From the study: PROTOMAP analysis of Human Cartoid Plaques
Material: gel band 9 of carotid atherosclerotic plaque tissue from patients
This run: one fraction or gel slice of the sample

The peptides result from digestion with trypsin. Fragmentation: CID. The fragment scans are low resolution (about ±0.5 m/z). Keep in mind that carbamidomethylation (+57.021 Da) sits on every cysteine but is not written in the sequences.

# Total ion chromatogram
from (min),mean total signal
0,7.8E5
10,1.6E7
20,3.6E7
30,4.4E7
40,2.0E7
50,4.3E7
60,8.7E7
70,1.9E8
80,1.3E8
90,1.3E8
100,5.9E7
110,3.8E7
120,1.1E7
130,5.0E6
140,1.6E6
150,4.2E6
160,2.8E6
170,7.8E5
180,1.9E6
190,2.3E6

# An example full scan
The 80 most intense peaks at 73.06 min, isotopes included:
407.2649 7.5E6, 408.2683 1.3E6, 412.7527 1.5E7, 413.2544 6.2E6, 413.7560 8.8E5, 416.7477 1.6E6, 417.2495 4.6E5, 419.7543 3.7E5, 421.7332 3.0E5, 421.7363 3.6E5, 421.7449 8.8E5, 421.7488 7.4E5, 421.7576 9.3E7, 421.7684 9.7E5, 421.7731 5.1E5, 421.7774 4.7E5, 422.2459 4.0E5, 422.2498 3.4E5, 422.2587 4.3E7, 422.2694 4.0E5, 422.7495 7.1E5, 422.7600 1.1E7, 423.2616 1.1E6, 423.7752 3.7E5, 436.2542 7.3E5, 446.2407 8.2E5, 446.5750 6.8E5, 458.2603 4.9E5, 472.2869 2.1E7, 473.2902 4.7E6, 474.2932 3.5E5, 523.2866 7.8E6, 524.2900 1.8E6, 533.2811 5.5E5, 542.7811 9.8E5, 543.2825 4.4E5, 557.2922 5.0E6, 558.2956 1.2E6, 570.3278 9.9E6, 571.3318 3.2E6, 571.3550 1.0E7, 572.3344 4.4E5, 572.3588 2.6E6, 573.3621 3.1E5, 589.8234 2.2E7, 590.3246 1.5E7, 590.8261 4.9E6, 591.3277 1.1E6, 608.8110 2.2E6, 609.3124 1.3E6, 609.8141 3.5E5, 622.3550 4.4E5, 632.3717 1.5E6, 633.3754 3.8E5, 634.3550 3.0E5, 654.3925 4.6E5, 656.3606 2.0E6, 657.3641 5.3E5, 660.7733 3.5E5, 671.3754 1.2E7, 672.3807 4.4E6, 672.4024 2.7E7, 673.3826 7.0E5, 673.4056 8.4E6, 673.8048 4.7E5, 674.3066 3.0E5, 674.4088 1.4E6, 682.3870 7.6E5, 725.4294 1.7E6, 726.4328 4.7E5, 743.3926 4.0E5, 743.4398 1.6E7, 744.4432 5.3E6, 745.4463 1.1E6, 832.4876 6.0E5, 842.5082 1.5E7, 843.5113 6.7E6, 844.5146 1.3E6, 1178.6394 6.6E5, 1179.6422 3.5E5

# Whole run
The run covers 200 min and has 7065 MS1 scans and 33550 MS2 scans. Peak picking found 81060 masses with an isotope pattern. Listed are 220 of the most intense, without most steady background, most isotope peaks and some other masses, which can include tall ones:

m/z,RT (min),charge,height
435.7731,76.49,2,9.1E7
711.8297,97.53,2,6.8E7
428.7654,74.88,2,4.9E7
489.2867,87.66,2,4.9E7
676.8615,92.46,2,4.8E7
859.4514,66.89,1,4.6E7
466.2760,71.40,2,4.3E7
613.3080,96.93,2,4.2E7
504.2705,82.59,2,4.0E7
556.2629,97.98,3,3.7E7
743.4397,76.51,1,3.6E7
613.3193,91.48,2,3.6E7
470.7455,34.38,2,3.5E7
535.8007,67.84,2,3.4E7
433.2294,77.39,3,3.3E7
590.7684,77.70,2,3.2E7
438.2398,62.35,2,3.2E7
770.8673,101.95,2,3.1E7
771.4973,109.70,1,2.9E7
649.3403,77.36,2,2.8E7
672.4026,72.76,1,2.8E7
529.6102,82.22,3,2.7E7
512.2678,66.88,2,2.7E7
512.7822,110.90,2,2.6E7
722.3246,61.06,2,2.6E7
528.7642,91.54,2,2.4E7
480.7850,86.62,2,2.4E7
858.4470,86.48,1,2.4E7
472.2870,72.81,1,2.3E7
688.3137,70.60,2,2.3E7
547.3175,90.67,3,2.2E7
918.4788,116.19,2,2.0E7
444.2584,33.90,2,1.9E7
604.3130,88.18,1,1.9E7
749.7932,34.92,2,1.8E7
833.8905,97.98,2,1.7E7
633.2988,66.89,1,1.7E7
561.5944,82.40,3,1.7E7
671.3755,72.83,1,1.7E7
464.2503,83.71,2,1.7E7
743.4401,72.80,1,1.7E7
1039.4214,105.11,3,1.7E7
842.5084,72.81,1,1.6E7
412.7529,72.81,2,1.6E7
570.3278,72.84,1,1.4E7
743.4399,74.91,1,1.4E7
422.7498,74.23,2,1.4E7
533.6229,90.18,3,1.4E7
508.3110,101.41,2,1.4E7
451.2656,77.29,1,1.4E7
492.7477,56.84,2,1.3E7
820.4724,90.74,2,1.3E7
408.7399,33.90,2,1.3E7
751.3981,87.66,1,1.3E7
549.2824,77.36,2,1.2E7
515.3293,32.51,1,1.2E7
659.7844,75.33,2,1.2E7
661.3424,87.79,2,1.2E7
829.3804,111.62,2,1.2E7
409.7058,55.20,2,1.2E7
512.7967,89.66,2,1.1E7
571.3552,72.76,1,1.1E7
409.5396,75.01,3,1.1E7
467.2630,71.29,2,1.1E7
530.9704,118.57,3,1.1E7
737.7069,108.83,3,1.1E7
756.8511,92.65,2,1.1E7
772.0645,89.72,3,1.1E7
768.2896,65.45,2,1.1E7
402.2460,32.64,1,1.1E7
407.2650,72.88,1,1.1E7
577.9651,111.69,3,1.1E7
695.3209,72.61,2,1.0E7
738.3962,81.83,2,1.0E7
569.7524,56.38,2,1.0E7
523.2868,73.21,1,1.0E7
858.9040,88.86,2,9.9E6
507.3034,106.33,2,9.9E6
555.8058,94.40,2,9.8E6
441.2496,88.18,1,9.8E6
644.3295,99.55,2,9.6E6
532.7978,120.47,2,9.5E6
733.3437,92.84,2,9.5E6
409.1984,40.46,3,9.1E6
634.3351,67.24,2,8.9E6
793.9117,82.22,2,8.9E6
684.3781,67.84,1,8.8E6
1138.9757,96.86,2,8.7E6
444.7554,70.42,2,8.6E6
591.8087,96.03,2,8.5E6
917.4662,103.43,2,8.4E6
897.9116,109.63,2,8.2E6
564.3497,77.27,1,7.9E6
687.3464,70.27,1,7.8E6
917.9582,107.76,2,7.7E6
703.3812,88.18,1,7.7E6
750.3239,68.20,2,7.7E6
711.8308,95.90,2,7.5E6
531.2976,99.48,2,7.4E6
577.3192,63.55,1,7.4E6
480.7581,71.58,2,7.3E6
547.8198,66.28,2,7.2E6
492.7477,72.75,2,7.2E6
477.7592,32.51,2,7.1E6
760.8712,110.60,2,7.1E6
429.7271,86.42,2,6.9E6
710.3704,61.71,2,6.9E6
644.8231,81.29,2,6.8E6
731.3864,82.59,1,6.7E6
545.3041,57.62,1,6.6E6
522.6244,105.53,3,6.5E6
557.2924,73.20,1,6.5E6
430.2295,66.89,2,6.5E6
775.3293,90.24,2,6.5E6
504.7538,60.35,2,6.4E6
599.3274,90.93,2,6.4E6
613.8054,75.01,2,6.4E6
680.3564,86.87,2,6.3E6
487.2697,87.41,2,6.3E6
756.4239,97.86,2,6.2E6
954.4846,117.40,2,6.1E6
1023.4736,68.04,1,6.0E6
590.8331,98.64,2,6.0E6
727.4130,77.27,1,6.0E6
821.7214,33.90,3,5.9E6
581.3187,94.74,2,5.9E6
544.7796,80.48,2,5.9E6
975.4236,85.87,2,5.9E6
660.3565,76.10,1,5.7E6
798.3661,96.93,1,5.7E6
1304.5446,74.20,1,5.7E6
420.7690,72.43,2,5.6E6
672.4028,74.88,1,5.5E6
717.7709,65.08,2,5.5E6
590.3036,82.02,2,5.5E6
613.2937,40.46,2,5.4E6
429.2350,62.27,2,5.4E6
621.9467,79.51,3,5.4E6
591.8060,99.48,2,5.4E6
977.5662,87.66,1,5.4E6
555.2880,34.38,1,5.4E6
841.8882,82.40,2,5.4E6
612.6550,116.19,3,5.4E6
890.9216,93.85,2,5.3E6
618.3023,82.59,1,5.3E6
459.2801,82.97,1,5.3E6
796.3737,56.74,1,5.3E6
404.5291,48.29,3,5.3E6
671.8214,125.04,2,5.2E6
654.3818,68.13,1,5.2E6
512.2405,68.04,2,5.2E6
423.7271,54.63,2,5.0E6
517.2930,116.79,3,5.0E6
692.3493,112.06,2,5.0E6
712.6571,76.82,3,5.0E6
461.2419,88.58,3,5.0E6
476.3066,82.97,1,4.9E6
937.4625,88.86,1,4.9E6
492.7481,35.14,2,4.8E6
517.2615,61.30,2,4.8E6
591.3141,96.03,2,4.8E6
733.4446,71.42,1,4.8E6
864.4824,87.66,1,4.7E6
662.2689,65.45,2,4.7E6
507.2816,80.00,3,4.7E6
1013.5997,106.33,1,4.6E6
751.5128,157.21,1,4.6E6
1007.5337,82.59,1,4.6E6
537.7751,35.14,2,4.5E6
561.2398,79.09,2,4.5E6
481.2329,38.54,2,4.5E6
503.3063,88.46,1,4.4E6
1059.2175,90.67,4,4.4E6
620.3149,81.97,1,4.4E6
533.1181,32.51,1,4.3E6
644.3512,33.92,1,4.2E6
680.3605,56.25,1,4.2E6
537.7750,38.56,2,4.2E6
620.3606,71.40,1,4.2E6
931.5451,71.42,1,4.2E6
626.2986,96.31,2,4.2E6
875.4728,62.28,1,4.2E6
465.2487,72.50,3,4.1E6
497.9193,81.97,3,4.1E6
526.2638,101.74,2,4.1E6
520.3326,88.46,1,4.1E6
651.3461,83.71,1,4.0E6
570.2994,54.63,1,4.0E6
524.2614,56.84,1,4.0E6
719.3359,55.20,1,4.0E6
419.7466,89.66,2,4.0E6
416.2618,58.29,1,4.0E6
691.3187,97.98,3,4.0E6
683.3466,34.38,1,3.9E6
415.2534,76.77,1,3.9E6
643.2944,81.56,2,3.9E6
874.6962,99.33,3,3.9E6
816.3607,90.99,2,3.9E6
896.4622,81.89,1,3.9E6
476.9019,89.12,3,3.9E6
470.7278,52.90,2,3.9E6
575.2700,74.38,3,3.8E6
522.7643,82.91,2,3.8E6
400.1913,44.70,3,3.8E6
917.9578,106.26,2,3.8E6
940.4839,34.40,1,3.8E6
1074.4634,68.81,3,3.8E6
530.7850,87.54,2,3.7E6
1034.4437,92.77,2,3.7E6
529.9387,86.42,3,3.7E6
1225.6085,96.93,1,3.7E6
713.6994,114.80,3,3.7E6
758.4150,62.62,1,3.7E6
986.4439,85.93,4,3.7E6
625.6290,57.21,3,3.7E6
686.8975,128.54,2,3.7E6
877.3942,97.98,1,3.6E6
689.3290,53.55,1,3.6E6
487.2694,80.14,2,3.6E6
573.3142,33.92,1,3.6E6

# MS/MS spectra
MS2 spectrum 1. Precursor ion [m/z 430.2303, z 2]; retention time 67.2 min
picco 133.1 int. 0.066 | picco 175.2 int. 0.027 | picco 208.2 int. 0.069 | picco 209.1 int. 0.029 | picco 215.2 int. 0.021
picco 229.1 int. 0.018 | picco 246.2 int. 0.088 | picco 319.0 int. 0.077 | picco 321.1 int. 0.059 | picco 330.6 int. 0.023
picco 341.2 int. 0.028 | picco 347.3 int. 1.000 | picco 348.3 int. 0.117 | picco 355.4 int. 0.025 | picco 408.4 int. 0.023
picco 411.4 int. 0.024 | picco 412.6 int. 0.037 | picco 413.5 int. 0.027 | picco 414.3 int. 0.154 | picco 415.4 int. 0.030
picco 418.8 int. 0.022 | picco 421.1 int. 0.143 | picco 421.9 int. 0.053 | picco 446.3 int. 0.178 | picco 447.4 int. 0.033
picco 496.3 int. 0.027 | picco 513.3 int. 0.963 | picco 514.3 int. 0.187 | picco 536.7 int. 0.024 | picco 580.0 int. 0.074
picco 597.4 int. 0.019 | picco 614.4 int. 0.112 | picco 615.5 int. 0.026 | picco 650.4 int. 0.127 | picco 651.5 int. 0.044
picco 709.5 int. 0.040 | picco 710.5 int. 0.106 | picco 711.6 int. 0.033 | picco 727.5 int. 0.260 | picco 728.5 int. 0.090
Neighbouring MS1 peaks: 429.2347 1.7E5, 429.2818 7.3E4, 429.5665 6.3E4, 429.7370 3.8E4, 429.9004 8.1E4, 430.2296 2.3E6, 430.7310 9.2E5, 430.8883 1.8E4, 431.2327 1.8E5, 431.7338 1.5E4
Possible peptides:
1. VANEVTLN (0.99)
Protein: Lumican (LUM, P51884)
Peak assignments:
  133.1 y1
  229.1 y2-NH3
  246.2 y2
  347.3 y3
  414.3 b4
  415.4 b4 M+1
  421.1 precursor-H2O(2+)
  446.3 y4
  447.4 y4 M+1
  496.3 b5-NH3
  513.3 b5
  514.3 b5 M+1
  597.4 b6-NH3
  614.4 b6
  615.5 b6 M+1
  709.5 b7-H2O
  710.5 b7-NH3
  711.6 b7-NH3 M+1
  727.5 b7
  728.5 b7 M+1

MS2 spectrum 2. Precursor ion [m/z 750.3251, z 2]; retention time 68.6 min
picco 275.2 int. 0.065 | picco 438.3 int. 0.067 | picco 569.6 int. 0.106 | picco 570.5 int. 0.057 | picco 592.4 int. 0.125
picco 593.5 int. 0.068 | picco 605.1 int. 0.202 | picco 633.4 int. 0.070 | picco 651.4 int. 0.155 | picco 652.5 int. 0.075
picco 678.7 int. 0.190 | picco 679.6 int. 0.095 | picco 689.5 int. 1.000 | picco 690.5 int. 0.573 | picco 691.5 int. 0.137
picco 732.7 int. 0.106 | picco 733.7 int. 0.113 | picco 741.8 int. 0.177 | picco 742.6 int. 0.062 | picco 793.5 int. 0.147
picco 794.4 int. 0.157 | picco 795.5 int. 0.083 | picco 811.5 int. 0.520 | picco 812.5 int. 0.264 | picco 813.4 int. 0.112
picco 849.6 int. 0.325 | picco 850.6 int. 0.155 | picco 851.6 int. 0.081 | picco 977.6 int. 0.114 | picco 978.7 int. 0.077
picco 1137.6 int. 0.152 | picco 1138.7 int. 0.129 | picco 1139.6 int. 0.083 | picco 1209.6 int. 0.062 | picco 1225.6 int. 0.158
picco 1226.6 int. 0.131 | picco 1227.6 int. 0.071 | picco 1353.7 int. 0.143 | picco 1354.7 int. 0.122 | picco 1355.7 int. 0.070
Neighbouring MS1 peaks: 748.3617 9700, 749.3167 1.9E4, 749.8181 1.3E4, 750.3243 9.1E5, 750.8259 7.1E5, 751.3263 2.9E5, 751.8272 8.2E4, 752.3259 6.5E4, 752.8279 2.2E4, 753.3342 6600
Possible peptides:
1. GSFACQCPPGYQK (0.99)
Protein: EGF-containing fibulin-like extracellular matrix protein 1 (EFEMP1, Q12805)
Peak assignments:
  275.2 y2
  438.3 y3
  569.6 y9(2+)
  592.4 y5
  605.1 y10(2+)
  633.4 b6-H2O
  651.4 b6
  652.5 b6 M+1
  678.7 y11(2+)
  689.5 y6
  690.5 y6 M+1
  741.8 precursor-H2O(2+)
  793.5 b7-H2O
  794.4 b7-NH3
  795.5 b7-NH3 M+1
  811.5 b7
  812.5 b7 M+1
  849.6 y7
  850.6 y7 M+1
  977.6 y8
  978.7 y8 M+1
  1137.6 y9
  1138.7 y9 M+1
  1225.6 b11
  1226.6 b11 M+1
  1353.7 b12
  1354.7 b12 M+1

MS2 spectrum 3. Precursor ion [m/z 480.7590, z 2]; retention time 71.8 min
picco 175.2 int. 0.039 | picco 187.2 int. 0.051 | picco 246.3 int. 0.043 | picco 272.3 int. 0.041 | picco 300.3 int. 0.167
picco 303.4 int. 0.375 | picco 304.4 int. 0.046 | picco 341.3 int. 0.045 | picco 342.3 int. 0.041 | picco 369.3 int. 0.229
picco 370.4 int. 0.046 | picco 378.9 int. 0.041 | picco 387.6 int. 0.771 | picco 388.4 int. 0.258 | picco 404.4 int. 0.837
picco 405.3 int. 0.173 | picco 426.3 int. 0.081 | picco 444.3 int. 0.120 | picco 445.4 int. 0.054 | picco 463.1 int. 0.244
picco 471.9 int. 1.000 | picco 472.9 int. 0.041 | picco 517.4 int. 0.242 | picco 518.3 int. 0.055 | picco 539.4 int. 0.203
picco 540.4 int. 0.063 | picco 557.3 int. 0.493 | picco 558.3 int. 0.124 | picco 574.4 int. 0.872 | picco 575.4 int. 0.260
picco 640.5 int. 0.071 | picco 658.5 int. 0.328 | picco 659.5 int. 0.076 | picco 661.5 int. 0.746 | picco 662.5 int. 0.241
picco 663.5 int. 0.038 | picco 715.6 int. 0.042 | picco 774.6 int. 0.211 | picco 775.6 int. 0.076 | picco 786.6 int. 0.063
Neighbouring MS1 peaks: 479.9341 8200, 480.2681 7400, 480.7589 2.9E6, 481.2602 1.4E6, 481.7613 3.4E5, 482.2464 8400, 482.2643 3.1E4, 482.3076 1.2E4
Possible peptides:
1. ADLSGITGAR (0.99)
Protein: Alpha-1-antichymotrypsin (SERPINA3, P01011)
Peak assignments:
  175.2 y1
  187.2 b2
  246.3 y2
  272.3 a3
  300.3 b3
  303.4 y3
  369.3 b4-H2O
  370.4 b4-H2O M+1
  404.4 y4
  405.3 y4 M+1
  426.3 b5-H2O
  444.3 b5
  471.9 precursor-H2O(2+)
  517.4 y5
  518.3 y5 M+1
  539.4 b6-H2O
  540.4 b6-H2O M+1
  557.3 b6
  558.3 b6 M+1
  574.4 y6
  575.4 y6 M+1
  640.5 b7-H2O
  658.5 b7
  659.5 b7 M+1
  661.5 y7
  662.5 y7 M+1
  715.6 b8
  774.6 y8
  775.6 y8 M+1
  786.6 b9

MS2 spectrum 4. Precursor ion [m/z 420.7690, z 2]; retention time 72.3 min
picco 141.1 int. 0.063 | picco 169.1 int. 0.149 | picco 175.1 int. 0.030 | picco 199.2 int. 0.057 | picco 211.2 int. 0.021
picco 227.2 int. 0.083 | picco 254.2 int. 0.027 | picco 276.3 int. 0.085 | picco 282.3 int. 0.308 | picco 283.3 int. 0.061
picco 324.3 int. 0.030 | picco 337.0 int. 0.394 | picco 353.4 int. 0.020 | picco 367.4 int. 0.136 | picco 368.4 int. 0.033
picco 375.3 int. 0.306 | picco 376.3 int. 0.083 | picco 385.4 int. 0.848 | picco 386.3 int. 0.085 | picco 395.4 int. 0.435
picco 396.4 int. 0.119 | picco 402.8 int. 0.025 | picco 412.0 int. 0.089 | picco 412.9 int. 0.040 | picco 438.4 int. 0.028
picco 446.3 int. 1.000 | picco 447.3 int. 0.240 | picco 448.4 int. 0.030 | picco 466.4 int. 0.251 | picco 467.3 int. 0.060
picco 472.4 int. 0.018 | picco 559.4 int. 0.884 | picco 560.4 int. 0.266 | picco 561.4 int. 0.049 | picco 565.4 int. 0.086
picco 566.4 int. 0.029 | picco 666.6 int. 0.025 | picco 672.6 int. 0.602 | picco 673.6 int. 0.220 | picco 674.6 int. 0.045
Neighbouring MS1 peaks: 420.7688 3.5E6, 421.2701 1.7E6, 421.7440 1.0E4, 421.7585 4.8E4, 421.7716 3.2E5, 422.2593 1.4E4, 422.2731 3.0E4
Possible peptides:
1. APIIAVTR (0.99)
Protein: Pyruvate kinase PKM (PKM, P14618)
Peak assignments:
  141.1 a2
  169.1 b2
  175.1 y1
  254.2 a3
  276.3 y2
  282.3 b3
  337.0 y6(2+)
  367.4 a4
  375.3 y3
  376.3 y3 M+1
  385.4 y7(2+)
  395.4 b4
  396.4 b4 M+1
  412.0 precursor-H2O(2+)
  438.4 a5
  446.3 y4
  447.3 y4 M+1
  466.4 b5
  467.3 b5 M+1
  559.4 y5
  560.4 y5 M+1
  565.4 b6
  566.4 b6 M+1
  666.6 b7
  672.6 y6
  673.6 y6 M+1

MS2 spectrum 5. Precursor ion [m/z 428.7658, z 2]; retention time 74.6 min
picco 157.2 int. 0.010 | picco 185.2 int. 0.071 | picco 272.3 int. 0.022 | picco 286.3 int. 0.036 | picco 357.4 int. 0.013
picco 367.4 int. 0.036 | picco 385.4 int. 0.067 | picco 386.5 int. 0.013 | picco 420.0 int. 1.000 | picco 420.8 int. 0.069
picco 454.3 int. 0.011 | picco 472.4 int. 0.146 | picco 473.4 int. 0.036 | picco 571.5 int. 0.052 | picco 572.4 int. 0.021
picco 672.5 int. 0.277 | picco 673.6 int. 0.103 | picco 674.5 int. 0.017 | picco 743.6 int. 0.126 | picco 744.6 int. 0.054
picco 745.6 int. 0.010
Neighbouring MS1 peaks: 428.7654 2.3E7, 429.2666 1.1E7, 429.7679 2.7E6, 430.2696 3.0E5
Possible peptides:
1. VTIASLPR (0.65)
Protein: Inositol 1,4,5-triphosphate receptor associated 2 (IRAG2, Q12912), if the peptide is right
Peak assignments:
  157.2 y1-H2O
  272.3 y2
  286.3 a3
  420.0 precursor-H2O(2+)
  472.4 y4 or b5

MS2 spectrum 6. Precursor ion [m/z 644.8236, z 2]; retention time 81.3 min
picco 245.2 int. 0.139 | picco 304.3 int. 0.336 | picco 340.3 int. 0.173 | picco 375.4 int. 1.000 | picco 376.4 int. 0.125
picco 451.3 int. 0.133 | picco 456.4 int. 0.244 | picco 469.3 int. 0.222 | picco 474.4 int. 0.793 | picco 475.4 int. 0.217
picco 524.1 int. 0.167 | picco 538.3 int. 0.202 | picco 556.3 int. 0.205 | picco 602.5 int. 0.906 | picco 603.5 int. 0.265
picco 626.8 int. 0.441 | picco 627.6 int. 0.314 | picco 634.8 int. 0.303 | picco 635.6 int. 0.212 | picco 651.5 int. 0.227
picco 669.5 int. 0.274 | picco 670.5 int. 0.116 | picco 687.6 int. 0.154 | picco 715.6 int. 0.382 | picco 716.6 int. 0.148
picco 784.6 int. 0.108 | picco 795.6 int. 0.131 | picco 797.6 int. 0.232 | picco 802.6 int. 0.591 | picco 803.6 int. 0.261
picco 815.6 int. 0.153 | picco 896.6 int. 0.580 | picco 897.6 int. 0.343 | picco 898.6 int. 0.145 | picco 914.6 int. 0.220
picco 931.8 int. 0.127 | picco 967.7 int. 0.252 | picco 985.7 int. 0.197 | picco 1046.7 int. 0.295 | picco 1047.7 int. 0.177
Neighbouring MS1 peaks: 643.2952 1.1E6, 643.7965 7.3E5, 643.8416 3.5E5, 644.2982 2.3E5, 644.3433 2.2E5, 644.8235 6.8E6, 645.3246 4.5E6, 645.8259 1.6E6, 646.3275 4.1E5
Possible peptides:
1. ELDESLQVAER (0.99)
Protein: Clusterin (CLU, P10909)
Peak assignments:
  304.3 y2
  340.3 b3-H2O
  375.4 y3
  376.4 y3 M+1
  456.4 y4-H2O
  474.4 y4
  475.4 y4 M+1
  524.1 y9(2+)
  556.3 b5-H2O
  602.5 y5
  603.5 y5 M+1
  669.5 b6-H2O
  670.5 b6-H2O M+1
  687.6 b6
  715.6 y6
  716.6 y6 M+1
  784.6 y7-H2O
  797.6 b7-H2O
  802.6 y7
  803.6 y7 M+1
  815.6 b7
  896.6 b8-H2O
  897.6 b8-H2O M+1
  914.6 b8
  931.8 y8
  967.7 b9-H2O
  985.7 b9
  1046.7 y9
  1047.7 y9 M+1

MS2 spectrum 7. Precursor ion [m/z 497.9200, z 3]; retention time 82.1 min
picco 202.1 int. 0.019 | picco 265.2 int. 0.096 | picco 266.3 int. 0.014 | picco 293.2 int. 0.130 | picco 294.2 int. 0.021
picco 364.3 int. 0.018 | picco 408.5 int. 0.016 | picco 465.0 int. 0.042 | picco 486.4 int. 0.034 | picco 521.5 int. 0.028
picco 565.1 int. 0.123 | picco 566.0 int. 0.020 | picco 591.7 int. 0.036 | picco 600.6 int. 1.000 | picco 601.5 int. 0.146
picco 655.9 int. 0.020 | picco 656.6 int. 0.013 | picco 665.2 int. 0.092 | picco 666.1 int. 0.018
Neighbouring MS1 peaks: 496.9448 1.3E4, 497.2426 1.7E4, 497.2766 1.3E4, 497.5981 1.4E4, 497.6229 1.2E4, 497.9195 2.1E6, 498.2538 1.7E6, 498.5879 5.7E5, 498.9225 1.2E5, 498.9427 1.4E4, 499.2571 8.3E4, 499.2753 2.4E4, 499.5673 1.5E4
Possible peptides:
1. YEASILTHDSSIR (0.99)
Protein: Fibrinogen gamma chain (FGG, P02679)
Peak assignments:
  265.2 a2
  293.2 b2
  465.0 y8(2+)
  521.5 y9(2+)
  565.1 y10(2+)
  600.6 y11(2+)
  665.2 y12(2+)

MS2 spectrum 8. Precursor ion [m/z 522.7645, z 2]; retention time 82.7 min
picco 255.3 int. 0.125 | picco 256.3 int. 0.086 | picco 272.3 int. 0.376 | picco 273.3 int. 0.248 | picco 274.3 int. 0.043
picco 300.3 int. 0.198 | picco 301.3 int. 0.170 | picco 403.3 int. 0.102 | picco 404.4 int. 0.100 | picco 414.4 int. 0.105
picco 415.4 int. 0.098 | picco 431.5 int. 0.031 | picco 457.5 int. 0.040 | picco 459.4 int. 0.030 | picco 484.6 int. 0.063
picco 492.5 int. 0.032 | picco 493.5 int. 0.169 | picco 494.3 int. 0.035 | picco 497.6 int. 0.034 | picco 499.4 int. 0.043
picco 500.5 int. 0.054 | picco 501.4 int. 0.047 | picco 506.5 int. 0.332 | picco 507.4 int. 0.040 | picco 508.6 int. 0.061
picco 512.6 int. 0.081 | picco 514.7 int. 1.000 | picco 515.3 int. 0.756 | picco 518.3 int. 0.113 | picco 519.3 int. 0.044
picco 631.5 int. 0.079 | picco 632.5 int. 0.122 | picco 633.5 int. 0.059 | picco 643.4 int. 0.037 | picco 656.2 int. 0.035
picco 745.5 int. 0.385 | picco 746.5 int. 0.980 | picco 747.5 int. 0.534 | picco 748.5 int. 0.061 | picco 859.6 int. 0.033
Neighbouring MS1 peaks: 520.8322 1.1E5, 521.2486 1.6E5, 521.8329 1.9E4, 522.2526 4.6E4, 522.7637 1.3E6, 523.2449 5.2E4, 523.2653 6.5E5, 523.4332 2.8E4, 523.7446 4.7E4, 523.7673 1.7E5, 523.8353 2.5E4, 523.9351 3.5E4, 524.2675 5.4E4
Possible peptides:
1. WINLDNNR (0.98)
Protein: Prolargin (PRELP, P51888)
Peak assignments:
  272.3 a2
  300.3 b2
  403.3 y3
  414.4 b3
  499.4 a4
  518.3 y4
  519.3 y4 M+1
  631.5 y5
  745.5 y6

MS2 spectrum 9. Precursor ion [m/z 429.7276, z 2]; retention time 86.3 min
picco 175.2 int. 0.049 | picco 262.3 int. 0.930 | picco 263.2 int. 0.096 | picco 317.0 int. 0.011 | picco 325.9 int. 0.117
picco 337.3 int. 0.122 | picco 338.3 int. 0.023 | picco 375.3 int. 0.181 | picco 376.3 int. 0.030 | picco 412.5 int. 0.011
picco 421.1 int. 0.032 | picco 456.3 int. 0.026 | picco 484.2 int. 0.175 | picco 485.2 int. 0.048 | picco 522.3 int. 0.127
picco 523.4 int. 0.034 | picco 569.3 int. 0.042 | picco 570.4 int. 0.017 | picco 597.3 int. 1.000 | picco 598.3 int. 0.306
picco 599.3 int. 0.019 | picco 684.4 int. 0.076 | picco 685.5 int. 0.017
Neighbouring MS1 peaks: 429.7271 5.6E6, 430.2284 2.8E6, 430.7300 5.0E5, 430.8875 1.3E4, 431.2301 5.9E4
Possible peptides:
1. [-17.0265]-QPQFISR (0.99)
Protein: Vitronectin (VTN, P04004) (or a close relative)
Peak assignments:
  175.2 y1
  262.3 y2
  325.9 y5(2+)
  337.3 b3
  375.3 y3
  376.3 y3 M+1
  456.3 a4
  484.2 b4
  485.2 b4 M+1
  522.3 y4
  523.4 y4 M+1
  569.3 a5
  597.3 b5
  598.3 b5 M+1
  684.4 b6
  685.5 b6 M+1

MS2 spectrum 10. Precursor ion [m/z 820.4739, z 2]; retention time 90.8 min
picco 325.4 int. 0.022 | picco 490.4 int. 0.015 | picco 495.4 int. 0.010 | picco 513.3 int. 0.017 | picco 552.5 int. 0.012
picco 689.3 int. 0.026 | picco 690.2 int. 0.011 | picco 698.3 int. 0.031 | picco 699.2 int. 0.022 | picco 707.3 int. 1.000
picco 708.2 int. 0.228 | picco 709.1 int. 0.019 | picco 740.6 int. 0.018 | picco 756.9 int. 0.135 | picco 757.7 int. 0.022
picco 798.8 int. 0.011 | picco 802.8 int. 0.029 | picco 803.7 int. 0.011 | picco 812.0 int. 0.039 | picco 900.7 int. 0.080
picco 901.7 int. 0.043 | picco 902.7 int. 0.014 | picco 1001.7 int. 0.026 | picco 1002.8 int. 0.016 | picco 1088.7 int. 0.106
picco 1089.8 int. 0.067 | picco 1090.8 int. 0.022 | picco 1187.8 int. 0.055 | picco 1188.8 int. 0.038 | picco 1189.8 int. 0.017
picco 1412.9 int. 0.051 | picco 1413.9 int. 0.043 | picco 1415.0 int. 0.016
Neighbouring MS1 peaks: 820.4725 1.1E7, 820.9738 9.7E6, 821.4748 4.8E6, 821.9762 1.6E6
Possible peptides:
1. KVPQVSTPTLVEVSR (0.99)
Protein: Albumin (ALB, P02768)
Peak assignments:
  325.4 b3
  490.4 y4
  552.5 b5
  707.3 y13(2+)
  740.6 b7
  756.9 y14(2+)
  900.7 y8
  901.7 y8 M+1
  1001.7 y9
  1002.8 y9 M+1
  1088.7 y10
  1089.8 y10 M+1
  1187.8 y11
  1188.8 y11 M+1
  1412.9 y13
  1413.9 y13 M+1

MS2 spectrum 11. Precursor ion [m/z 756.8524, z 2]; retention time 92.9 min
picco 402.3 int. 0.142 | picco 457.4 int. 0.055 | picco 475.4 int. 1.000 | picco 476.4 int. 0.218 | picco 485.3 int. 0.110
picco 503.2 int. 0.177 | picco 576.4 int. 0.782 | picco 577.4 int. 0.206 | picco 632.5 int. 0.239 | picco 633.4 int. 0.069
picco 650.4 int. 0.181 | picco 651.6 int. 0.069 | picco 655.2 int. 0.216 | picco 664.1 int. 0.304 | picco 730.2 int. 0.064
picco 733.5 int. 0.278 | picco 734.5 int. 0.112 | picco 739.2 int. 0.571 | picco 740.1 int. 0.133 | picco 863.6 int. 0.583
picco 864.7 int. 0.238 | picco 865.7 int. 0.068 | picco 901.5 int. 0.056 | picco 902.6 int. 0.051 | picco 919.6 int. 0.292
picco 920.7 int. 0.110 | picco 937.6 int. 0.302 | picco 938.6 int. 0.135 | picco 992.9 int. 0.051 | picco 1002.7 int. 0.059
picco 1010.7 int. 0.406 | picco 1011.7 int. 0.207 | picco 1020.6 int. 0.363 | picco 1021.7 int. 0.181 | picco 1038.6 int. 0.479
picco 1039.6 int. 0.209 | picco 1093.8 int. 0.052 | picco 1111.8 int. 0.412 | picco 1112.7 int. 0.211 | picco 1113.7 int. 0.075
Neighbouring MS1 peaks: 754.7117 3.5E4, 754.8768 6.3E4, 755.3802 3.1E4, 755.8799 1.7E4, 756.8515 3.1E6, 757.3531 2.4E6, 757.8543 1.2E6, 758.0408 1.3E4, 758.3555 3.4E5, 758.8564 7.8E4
Possible peptides:
1. DASGATFTWTPSSGK (0.90)
Protein: Immunoglobulin alpha-2 heavy chain (P0DOX2) (or a close relative)
Peak assignments:
  402.3 b5
  457.4 y5-H2O
  475.4 y5
  476.4 y5 M+1
  485.3 b6-H2O
  503.2 b6
  576.4 y6
  577.4 y6 M+1
  632.5 b7-H2O
  633.4 b7-H2O M+1
  650.4 b7
  651.6 b7 M+1
  664.1 y13(2+)
  733.5 b8-H2O
  734.5 b8-H2O M+1
  863.6 y8
  864.7 y8 M+1
  919.6 b9-H2O
  920.7 b9-H2O M+1
  937.6 b9
  938.6 b9 M+1
  1010.7 y9
  1011.7 y9 M+1
  1020.6 b10-H2O
  1021.7 b10-H2O M+1
  1038.6 b10
  1039.6 b10 M+1
  1093.8 y10-H2O
  1111.8 y10
  1112.7 y10 M+1

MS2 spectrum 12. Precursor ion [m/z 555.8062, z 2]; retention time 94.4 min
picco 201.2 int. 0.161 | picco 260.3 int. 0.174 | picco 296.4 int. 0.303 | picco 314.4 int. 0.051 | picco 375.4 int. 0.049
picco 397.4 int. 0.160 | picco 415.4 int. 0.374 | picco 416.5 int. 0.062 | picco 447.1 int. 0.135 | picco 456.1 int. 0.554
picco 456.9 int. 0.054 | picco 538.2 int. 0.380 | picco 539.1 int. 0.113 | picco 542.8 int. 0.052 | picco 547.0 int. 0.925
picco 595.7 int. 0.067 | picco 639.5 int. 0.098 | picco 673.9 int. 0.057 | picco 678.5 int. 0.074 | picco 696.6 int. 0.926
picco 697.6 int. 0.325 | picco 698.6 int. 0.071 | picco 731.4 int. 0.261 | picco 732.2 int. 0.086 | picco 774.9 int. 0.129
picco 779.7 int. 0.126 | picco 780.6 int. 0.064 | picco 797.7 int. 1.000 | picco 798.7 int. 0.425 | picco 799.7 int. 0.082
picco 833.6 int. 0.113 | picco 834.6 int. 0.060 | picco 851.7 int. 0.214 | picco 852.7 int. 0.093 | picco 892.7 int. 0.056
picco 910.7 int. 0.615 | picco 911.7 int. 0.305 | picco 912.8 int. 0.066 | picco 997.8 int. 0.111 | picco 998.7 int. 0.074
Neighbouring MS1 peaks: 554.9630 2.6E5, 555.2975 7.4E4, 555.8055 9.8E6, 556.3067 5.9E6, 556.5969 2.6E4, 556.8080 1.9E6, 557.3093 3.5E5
Possible peptides:
1. LSITGTYDLK (0.99)
Protein: Alpha-1-antitrypsin (SERPINA1, P01009)
Peak assignments:
  201.2 b2
  260.3 y2
  296.4 b3-H2O
  314.4 b3
  375.4 y3
  397.4 b4-H2O
  415.4 b4
  416.5 b4 M+1
  447.1 y8-H2O(2+)
  456.1 y8(2+)
  538.2 y4
  539.1 y4 M+1
  547.0 precursor-H2O(2+)
  639.5 y5
  678.5 y6-H2O
  696.6 y6
  697.6 y6 M+1
  779.7 y7-H2O
  797.7 y7
  798.7 y7 M+1
  833.6 b8-H2O
  834.6 b8-H2O M+1
  851.7 b8
  852.7 b8 M+1
  892.7 y8-H2O
  910.7 y8
  911.7 y8 M+1
  997.8 y9
  998.7 y9 M+1

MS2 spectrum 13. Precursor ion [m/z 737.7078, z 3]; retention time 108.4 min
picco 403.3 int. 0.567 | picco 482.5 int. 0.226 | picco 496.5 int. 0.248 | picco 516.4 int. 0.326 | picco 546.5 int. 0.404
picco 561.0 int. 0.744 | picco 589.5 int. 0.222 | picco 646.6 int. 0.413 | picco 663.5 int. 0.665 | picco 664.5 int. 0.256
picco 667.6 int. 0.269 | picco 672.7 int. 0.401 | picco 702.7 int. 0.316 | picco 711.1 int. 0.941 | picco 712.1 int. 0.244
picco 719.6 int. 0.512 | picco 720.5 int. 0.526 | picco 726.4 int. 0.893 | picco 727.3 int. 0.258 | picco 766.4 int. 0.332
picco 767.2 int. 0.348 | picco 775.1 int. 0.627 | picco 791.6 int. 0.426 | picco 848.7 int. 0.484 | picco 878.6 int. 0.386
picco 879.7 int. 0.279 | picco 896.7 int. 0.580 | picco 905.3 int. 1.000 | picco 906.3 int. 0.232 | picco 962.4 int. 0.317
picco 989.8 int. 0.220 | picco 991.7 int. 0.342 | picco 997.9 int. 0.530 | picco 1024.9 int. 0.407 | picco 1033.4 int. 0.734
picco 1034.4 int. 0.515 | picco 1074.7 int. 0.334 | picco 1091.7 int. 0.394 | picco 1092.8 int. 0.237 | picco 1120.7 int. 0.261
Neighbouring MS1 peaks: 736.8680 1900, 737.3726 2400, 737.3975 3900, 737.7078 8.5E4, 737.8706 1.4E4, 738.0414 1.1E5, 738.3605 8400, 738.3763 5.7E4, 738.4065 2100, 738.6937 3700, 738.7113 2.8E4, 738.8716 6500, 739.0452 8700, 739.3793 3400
Possible peptides:
1. LGEHNIDVLEGNEQFINAAK (0.99)
Protein: Trypsin (P00761, Sus scrofa), a common contaminant
Peak assignments:
  403.3 y4
  496.5 b9(2+)
  516.4 y5
  546.5 y10(2+)
  561.0 b10(2+)
  589.5 b11(2+)
  646.6 b12(2+)
  663.5 y6
  667.6 y12(2+)
  711.1 b13(2+)
  775.1 b14(2+)
  791.6 y7
  848.7 b15(2+)
  878.6 b8
  879.7 b8 M+1
  905.3 b16(2+)
  962.4 b17(2+)
  991.7 b9
  997.9 b18(2+)
  1033.4 b19(2+)
  1091.7 y10
  1092.8 y10 M+1
  1120.7 b10

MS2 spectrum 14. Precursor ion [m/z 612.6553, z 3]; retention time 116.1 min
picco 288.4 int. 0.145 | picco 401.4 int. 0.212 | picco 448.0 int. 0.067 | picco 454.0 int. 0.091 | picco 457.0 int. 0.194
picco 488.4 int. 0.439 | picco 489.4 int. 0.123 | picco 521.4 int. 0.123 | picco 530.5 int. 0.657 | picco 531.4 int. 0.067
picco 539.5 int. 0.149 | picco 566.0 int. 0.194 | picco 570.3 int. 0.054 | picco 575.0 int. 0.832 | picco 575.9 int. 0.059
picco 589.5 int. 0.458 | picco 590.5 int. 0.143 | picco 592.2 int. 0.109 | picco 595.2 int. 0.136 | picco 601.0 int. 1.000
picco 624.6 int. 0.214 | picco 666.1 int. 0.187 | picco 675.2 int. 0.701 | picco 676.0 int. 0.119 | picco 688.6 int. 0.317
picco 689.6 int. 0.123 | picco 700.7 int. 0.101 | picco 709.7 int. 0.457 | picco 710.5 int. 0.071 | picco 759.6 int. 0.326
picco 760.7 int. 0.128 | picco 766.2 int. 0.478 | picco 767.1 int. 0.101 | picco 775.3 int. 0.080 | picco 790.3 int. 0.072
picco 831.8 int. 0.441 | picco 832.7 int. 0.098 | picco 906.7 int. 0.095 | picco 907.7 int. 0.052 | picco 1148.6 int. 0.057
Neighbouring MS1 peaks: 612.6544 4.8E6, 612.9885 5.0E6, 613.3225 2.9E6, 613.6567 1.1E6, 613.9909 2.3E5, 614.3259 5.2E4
Possible peptides:
1. QEPSQGTTTFAVTSILR (0.99)
Protein: Immunoglobulin heavy constant alpha 1 (IGHA1, P01876)
Peak assignments:
  288.4 y2
  401.4 y3
  454.0 y8(2+)
  457.0 b9-H2O(2+)
  488.4 y4
  489.4 y4 M+1
  530.5 b10-H2O(2+)
  539.5 b10(2+)
  566.0 b11-H2O(2+)
  570.3 b5
  575.0 b11(2+)
  589.5 y5
  590.5 y5 M+1
  624.6 b12(2+)
  666.1 b13-H2O(2+)
  675.2 b13(2+)
  688.6 y6
  689.6 y6 M+1
  709.7 b14-H2O(2+)
  759.6 y7
  760.7 y7 M+1
  766.2 b15-H2O(2+)
  775.3 b15(2+)
  790.3 y15(2+)
  831.8 b16(2+)
  906.7 y8
  907.7 y8 M+1
  1148.6 b11

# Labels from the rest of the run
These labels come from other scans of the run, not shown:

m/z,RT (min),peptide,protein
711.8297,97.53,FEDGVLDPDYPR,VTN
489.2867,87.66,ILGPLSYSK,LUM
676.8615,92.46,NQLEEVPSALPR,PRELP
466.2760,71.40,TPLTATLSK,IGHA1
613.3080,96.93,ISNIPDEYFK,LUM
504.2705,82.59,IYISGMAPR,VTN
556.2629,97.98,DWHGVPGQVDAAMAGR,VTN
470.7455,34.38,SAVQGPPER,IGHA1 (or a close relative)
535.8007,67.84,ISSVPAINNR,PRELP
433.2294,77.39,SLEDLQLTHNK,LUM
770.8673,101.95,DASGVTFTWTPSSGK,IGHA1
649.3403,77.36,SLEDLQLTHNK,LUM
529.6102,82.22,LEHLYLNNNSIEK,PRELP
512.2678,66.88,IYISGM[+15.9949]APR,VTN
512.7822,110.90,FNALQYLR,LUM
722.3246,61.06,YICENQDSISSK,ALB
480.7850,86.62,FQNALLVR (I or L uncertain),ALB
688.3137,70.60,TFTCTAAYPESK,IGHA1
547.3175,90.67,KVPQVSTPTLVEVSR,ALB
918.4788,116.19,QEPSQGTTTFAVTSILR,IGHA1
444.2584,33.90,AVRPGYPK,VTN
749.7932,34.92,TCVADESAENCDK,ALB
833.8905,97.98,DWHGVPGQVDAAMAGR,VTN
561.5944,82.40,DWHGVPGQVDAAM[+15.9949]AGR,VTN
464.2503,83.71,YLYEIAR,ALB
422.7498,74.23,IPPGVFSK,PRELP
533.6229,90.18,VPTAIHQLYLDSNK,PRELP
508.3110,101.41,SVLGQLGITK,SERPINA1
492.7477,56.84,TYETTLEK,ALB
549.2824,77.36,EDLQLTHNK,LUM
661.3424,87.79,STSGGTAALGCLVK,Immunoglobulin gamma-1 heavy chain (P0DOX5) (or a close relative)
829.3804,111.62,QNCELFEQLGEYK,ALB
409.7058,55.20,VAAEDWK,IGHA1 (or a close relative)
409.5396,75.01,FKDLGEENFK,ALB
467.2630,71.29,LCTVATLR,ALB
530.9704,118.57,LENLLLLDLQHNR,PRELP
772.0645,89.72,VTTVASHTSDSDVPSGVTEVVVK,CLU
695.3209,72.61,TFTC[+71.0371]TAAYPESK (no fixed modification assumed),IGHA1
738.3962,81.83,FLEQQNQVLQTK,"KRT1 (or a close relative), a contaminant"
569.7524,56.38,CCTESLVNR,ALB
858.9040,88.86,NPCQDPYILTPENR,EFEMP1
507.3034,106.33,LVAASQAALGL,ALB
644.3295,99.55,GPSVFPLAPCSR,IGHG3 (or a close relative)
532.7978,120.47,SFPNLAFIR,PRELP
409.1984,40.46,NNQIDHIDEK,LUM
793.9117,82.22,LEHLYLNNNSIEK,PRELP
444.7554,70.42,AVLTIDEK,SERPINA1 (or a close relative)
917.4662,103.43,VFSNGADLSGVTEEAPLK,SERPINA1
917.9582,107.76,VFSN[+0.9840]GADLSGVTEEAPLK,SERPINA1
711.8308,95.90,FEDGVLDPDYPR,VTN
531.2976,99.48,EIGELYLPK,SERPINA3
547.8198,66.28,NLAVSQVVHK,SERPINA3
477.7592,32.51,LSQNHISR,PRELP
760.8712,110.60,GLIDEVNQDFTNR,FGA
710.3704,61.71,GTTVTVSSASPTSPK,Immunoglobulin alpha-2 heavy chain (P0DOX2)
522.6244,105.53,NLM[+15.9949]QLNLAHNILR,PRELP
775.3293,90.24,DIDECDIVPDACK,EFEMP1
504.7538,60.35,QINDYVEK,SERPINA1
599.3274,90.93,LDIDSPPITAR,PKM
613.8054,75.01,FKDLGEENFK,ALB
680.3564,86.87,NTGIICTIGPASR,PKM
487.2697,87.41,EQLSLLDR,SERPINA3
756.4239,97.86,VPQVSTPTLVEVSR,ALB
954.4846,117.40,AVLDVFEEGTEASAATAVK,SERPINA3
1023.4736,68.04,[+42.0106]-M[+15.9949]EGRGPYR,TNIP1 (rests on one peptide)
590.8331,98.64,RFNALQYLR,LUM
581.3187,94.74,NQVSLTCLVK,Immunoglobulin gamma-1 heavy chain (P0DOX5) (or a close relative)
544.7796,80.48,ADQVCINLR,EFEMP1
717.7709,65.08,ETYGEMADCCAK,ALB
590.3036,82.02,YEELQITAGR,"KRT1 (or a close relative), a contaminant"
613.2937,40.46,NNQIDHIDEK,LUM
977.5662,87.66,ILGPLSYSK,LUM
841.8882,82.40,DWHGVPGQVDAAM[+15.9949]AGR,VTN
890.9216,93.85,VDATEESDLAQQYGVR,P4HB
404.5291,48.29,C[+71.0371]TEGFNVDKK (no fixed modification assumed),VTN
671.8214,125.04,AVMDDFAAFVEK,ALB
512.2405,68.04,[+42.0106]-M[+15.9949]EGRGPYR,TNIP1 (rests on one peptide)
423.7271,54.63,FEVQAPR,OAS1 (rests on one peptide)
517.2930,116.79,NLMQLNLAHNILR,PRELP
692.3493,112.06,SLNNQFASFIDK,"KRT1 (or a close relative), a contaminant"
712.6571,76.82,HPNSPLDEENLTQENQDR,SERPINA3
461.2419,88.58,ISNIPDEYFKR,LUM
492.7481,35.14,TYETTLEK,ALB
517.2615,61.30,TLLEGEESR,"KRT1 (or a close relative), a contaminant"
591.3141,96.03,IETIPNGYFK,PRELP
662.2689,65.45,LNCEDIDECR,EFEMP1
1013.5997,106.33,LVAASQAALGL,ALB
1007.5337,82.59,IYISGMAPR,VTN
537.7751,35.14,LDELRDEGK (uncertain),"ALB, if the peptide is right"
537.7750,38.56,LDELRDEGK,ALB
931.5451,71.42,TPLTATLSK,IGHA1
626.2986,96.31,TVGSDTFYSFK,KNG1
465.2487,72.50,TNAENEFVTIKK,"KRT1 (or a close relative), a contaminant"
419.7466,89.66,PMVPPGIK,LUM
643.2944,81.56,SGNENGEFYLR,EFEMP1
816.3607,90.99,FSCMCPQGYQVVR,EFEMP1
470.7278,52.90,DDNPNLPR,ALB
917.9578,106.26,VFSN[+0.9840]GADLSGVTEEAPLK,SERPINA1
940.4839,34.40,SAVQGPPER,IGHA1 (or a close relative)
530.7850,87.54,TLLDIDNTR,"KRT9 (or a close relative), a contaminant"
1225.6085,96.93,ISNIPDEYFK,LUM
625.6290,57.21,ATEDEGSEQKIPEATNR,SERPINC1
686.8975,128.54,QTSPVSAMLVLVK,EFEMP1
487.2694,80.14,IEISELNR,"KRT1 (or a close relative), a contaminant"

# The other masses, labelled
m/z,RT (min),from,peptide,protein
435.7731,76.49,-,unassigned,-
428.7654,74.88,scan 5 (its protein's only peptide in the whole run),VTIASLPR (uncertain),"IRAG2, if the peptide is right (rests on one peptide)"
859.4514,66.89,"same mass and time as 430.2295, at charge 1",VANEVTLN,LUM
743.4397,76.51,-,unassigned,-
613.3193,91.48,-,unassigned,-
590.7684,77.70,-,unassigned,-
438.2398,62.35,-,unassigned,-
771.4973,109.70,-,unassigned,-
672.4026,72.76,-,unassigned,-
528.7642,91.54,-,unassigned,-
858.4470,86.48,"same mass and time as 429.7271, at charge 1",[-17.0265]-QPQFISR,VTN (or a close relative)
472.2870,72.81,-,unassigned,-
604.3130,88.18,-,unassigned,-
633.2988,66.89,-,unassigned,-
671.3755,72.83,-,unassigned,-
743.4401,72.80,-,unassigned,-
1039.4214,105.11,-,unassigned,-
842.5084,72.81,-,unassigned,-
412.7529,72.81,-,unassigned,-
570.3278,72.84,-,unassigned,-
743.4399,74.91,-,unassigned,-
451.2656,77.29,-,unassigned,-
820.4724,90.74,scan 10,KVPQVSTPTLVEVSR,ALB
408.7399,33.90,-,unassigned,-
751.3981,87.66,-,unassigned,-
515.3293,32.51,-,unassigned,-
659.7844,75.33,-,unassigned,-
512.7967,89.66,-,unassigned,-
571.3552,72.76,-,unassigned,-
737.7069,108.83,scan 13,LGEHNIDVLEGNEQFINAAK,"Trypsin (P00761) of Sus scrofa, a contaminant"
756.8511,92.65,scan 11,DASGATFTWTPSSGK,Immunoglobulin alpha-2 heavy chain (P0DOX2) (or a close relative)
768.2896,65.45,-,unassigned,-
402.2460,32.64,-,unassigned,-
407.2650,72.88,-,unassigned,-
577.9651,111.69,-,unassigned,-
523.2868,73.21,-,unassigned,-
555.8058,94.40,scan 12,LSITGTYDLK,SERPINA1
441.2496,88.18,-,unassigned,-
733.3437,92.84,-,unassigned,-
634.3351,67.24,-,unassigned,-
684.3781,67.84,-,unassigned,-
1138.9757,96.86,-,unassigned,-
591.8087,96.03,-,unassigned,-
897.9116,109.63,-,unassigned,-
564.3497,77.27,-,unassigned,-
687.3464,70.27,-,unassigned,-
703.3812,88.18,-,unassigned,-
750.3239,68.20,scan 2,GSFACQCPPGYQK,EFEMP1
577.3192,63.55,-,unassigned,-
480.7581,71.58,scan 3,ADLSGITGAR,SERPINA3
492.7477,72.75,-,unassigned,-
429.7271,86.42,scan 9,[-17.0265]-QPQFISR,VTN (or a close relative)
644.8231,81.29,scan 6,ELDESLQVAER,CLU
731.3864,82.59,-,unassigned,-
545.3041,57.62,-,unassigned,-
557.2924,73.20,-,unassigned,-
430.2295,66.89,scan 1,VANEVTLN,LUM
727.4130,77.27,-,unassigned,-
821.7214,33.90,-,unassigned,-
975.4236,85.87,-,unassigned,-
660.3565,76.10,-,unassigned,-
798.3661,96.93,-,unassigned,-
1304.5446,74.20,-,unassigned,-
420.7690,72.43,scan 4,APIIAVTR,PKM
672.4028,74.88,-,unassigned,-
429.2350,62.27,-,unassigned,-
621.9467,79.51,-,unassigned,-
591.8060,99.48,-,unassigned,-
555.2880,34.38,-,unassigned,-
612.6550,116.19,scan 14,QEPSQGTTTFAVTSILR,IGHA1
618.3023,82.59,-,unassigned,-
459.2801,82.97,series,"probably an ethoxylated polymer, in a series 44.026 Da apart in neutral mass",-
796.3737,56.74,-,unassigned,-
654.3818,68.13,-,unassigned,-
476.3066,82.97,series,"probably an ethoxylated polymer, in a series 44.026 Da apart in neutral mass",-
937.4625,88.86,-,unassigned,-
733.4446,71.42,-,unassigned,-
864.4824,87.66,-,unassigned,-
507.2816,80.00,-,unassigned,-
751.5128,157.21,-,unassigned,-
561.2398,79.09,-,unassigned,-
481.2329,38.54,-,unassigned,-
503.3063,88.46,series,"probably an ethoxylated polymer, in a series 44.026 Da apart in neutral mass",-
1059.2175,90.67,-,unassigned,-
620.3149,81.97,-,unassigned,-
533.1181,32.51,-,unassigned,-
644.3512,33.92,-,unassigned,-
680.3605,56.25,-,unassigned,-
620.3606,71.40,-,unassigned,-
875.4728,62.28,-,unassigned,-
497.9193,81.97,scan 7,YEASILTHDSSIR,FGG
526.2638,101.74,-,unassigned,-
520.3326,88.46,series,"probably an ethoxylated polymer, in a series 44.026 Da apart in neutral mass",-
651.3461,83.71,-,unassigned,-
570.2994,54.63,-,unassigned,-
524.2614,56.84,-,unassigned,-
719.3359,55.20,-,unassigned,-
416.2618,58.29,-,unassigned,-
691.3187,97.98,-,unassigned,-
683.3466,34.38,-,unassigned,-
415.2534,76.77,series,"probably an ethoxylated polymer, in a series 44.026 Da apart in neutral mass",-
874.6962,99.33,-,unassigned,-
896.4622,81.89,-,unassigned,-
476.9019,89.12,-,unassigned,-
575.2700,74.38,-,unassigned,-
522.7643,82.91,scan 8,WINLDNNR,PRELP
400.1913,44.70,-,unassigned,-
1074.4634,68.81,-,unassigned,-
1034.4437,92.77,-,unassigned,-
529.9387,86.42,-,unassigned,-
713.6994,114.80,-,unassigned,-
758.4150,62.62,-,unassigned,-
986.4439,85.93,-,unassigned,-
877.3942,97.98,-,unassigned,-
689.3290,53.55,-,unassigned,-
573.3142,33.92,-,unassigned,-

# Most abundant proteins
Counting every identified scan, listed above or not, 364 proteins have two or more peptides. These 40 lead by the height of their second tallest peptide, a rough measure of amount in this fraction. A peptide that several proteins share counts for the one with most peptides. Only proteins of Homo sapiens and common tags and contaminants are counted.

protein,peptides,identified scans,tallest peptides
"Vitronectin (VTN, P04004)",31,449,6.8E7 6.2E7 4.0E7
"Lumican (LUM, P51884)",25,212,4.9E7 4.2E7 3.3E7
"Trypsin (P00761, Sus scrofa), a common contaminant",17,108,9.7E7 3.9E7 1.1E7
"Immunoglobulin heavy constant alpha 1 (IGHA1, P01876)",20,132,4.3E7 3.5E7 3.1E7
"Prolargin (PRELP, P51888)",35,311,4.8E7 3.4E7 2.7E7
"Albumin (ALB, P02768)",66,1641,3.1E7 2.6E7 2.5E7
"Alpha-1-antitrypsin (SERPINA1, P01009)",30,230,1.4E7 9.8E6 8.6E6
"EGF-containing fibulin-like extracellular matrix protein 1 (EFEMP1, Q12805)",23,174,9.9E6 7.7E6 6.5E6
"Alpha-1-antichymotrypsin (SERPINA3, P01011)",28,209,7.4E6 7.3E6 7.2E6
Immunoglobulin alpha-2 heavy chain (P0DOX2),8,29,1.1E7 6.9E6 2.0E6
"Clusterin (CLU, P10909)",23,80,1.1E7 6.8E6 3.2E6
Immunoglobulin gamma-1 heavy chain (P0DOX5),17,66,1.2E7 6.5E6 5.9E6
"Pyruvate kinase PKM (PKM, P14618)",34,168,6.4E6 6.3E6 5.6E6
"Keratin, type II cytoskeletal 1 (KRT1, P04264), a common contaminant",39,205,1.0E7 5.5E6 5.0E6
"Fibrinogen alpha chain (FGA, P02671)",34,183,7.1E6 3.5E6 3.4E6
"Protein disulfide-isomerase (P4HB, P07237)",34,138,5.3E6 3.4E6 3.3E6
"Antithrombin-III (SERPINC1, P01008)",26,185,3.7E6 3.2E6 2.9E6
"Immunoglobulin heavy constant gamma 3 (IGHG3, P01860)",5,113,9.6E6 2.7E6 1.8E6
"Fibrinogen gamma chain (FGG, P02679)",22,75,4.1E6 2.7E6 1.8E6
"Kininogen-1 (KNG1, P01042)",27,91,4.2E6 2.6E6 2.4E6
"Fibromodulin (FMOD, Q06828)",7,19,2.9E6 2.6E6 2.3E5
"Apolipoprotein B-100 (APOB, P04114)",113,292,3.0E6 2.3E6 1.7E6
"Keratin, type I cytoskeletal 9 (KRT9, P35527), a common contaminant",29,111,3.7E6 2.2E6 2.0E6
"Fibrinogen beta chain (FGB, P02675)",22,81,2.8E6 2.1E6 1.4E6
"Keratin, type I cytoskeletal 10 (KRT10, P13645), a common contaminant",27,72,2.9E6 2.0E6 2.0E6
"Biglycan (BGN, P21810)",10,39,3.5E6 1.8E6 1.0E6
"Complement component C8 beta chain (C8B, P07358)",20,92,2.1E6 1.7E6 1.6E6
"60 kDa heat shock protein, mitochondrial (HSPD1, P10809)",23,81,2.4E6 1.7E6 1.5E6
"Transforming growth factor-beta-induced protein ig-h3 (TGFBI, Q15582)",19,76,1.8E6 1.7E6 1.6E6
"Phosphoglucomutase-like protein 5 (PGM5, Q15124)",28,73,1.8E6 1.7E6 1.5E6
"Dihydropyrimidinase-related protein 2 (DPYSL2, Q16555)",17,56,2.0E6 1.6E6 1.6E6
"Dihydropyrimidinase-related protein 3 (DPYSL3, Q14195)",14,55,2.0E6 1.6E6 1.4E6
"Vimentin (VIM, P08670)",29,94,1.6E6 1.5E6 1.0E6
"Actin, cytoplasmic 2 (ACTG1, P63261) (or a close relative)",10,46,1.9E6 1.5E6 1.2E6
"Collagen alpha-3(VI) chain (COL6A3, P12111)",43,126,2.3E6 1.4E6 1.2E6
"Apolipoprotein A-I (APOA1, P02647)",17,68,1.6E6 1.4E6 1.2E6
"Carboxypeptidase B2 (CPB2, Q96IY4)",9,26,1.4E6 1.4E6 1.3E6
"Keratin, type II cytoskeletal 2 epidermal (KRT2, P35908), a common contaminant",30,97,1.8E6 1.3E6 8.5E5
"Versican core protein (VCAN, P13611)",10,29,1.7E6 1.3E6 5.8E5
"Alpha-2-antiplasmin (SERPINF2, P08697)",9,25,1.7E6 1.2E6 9.2E5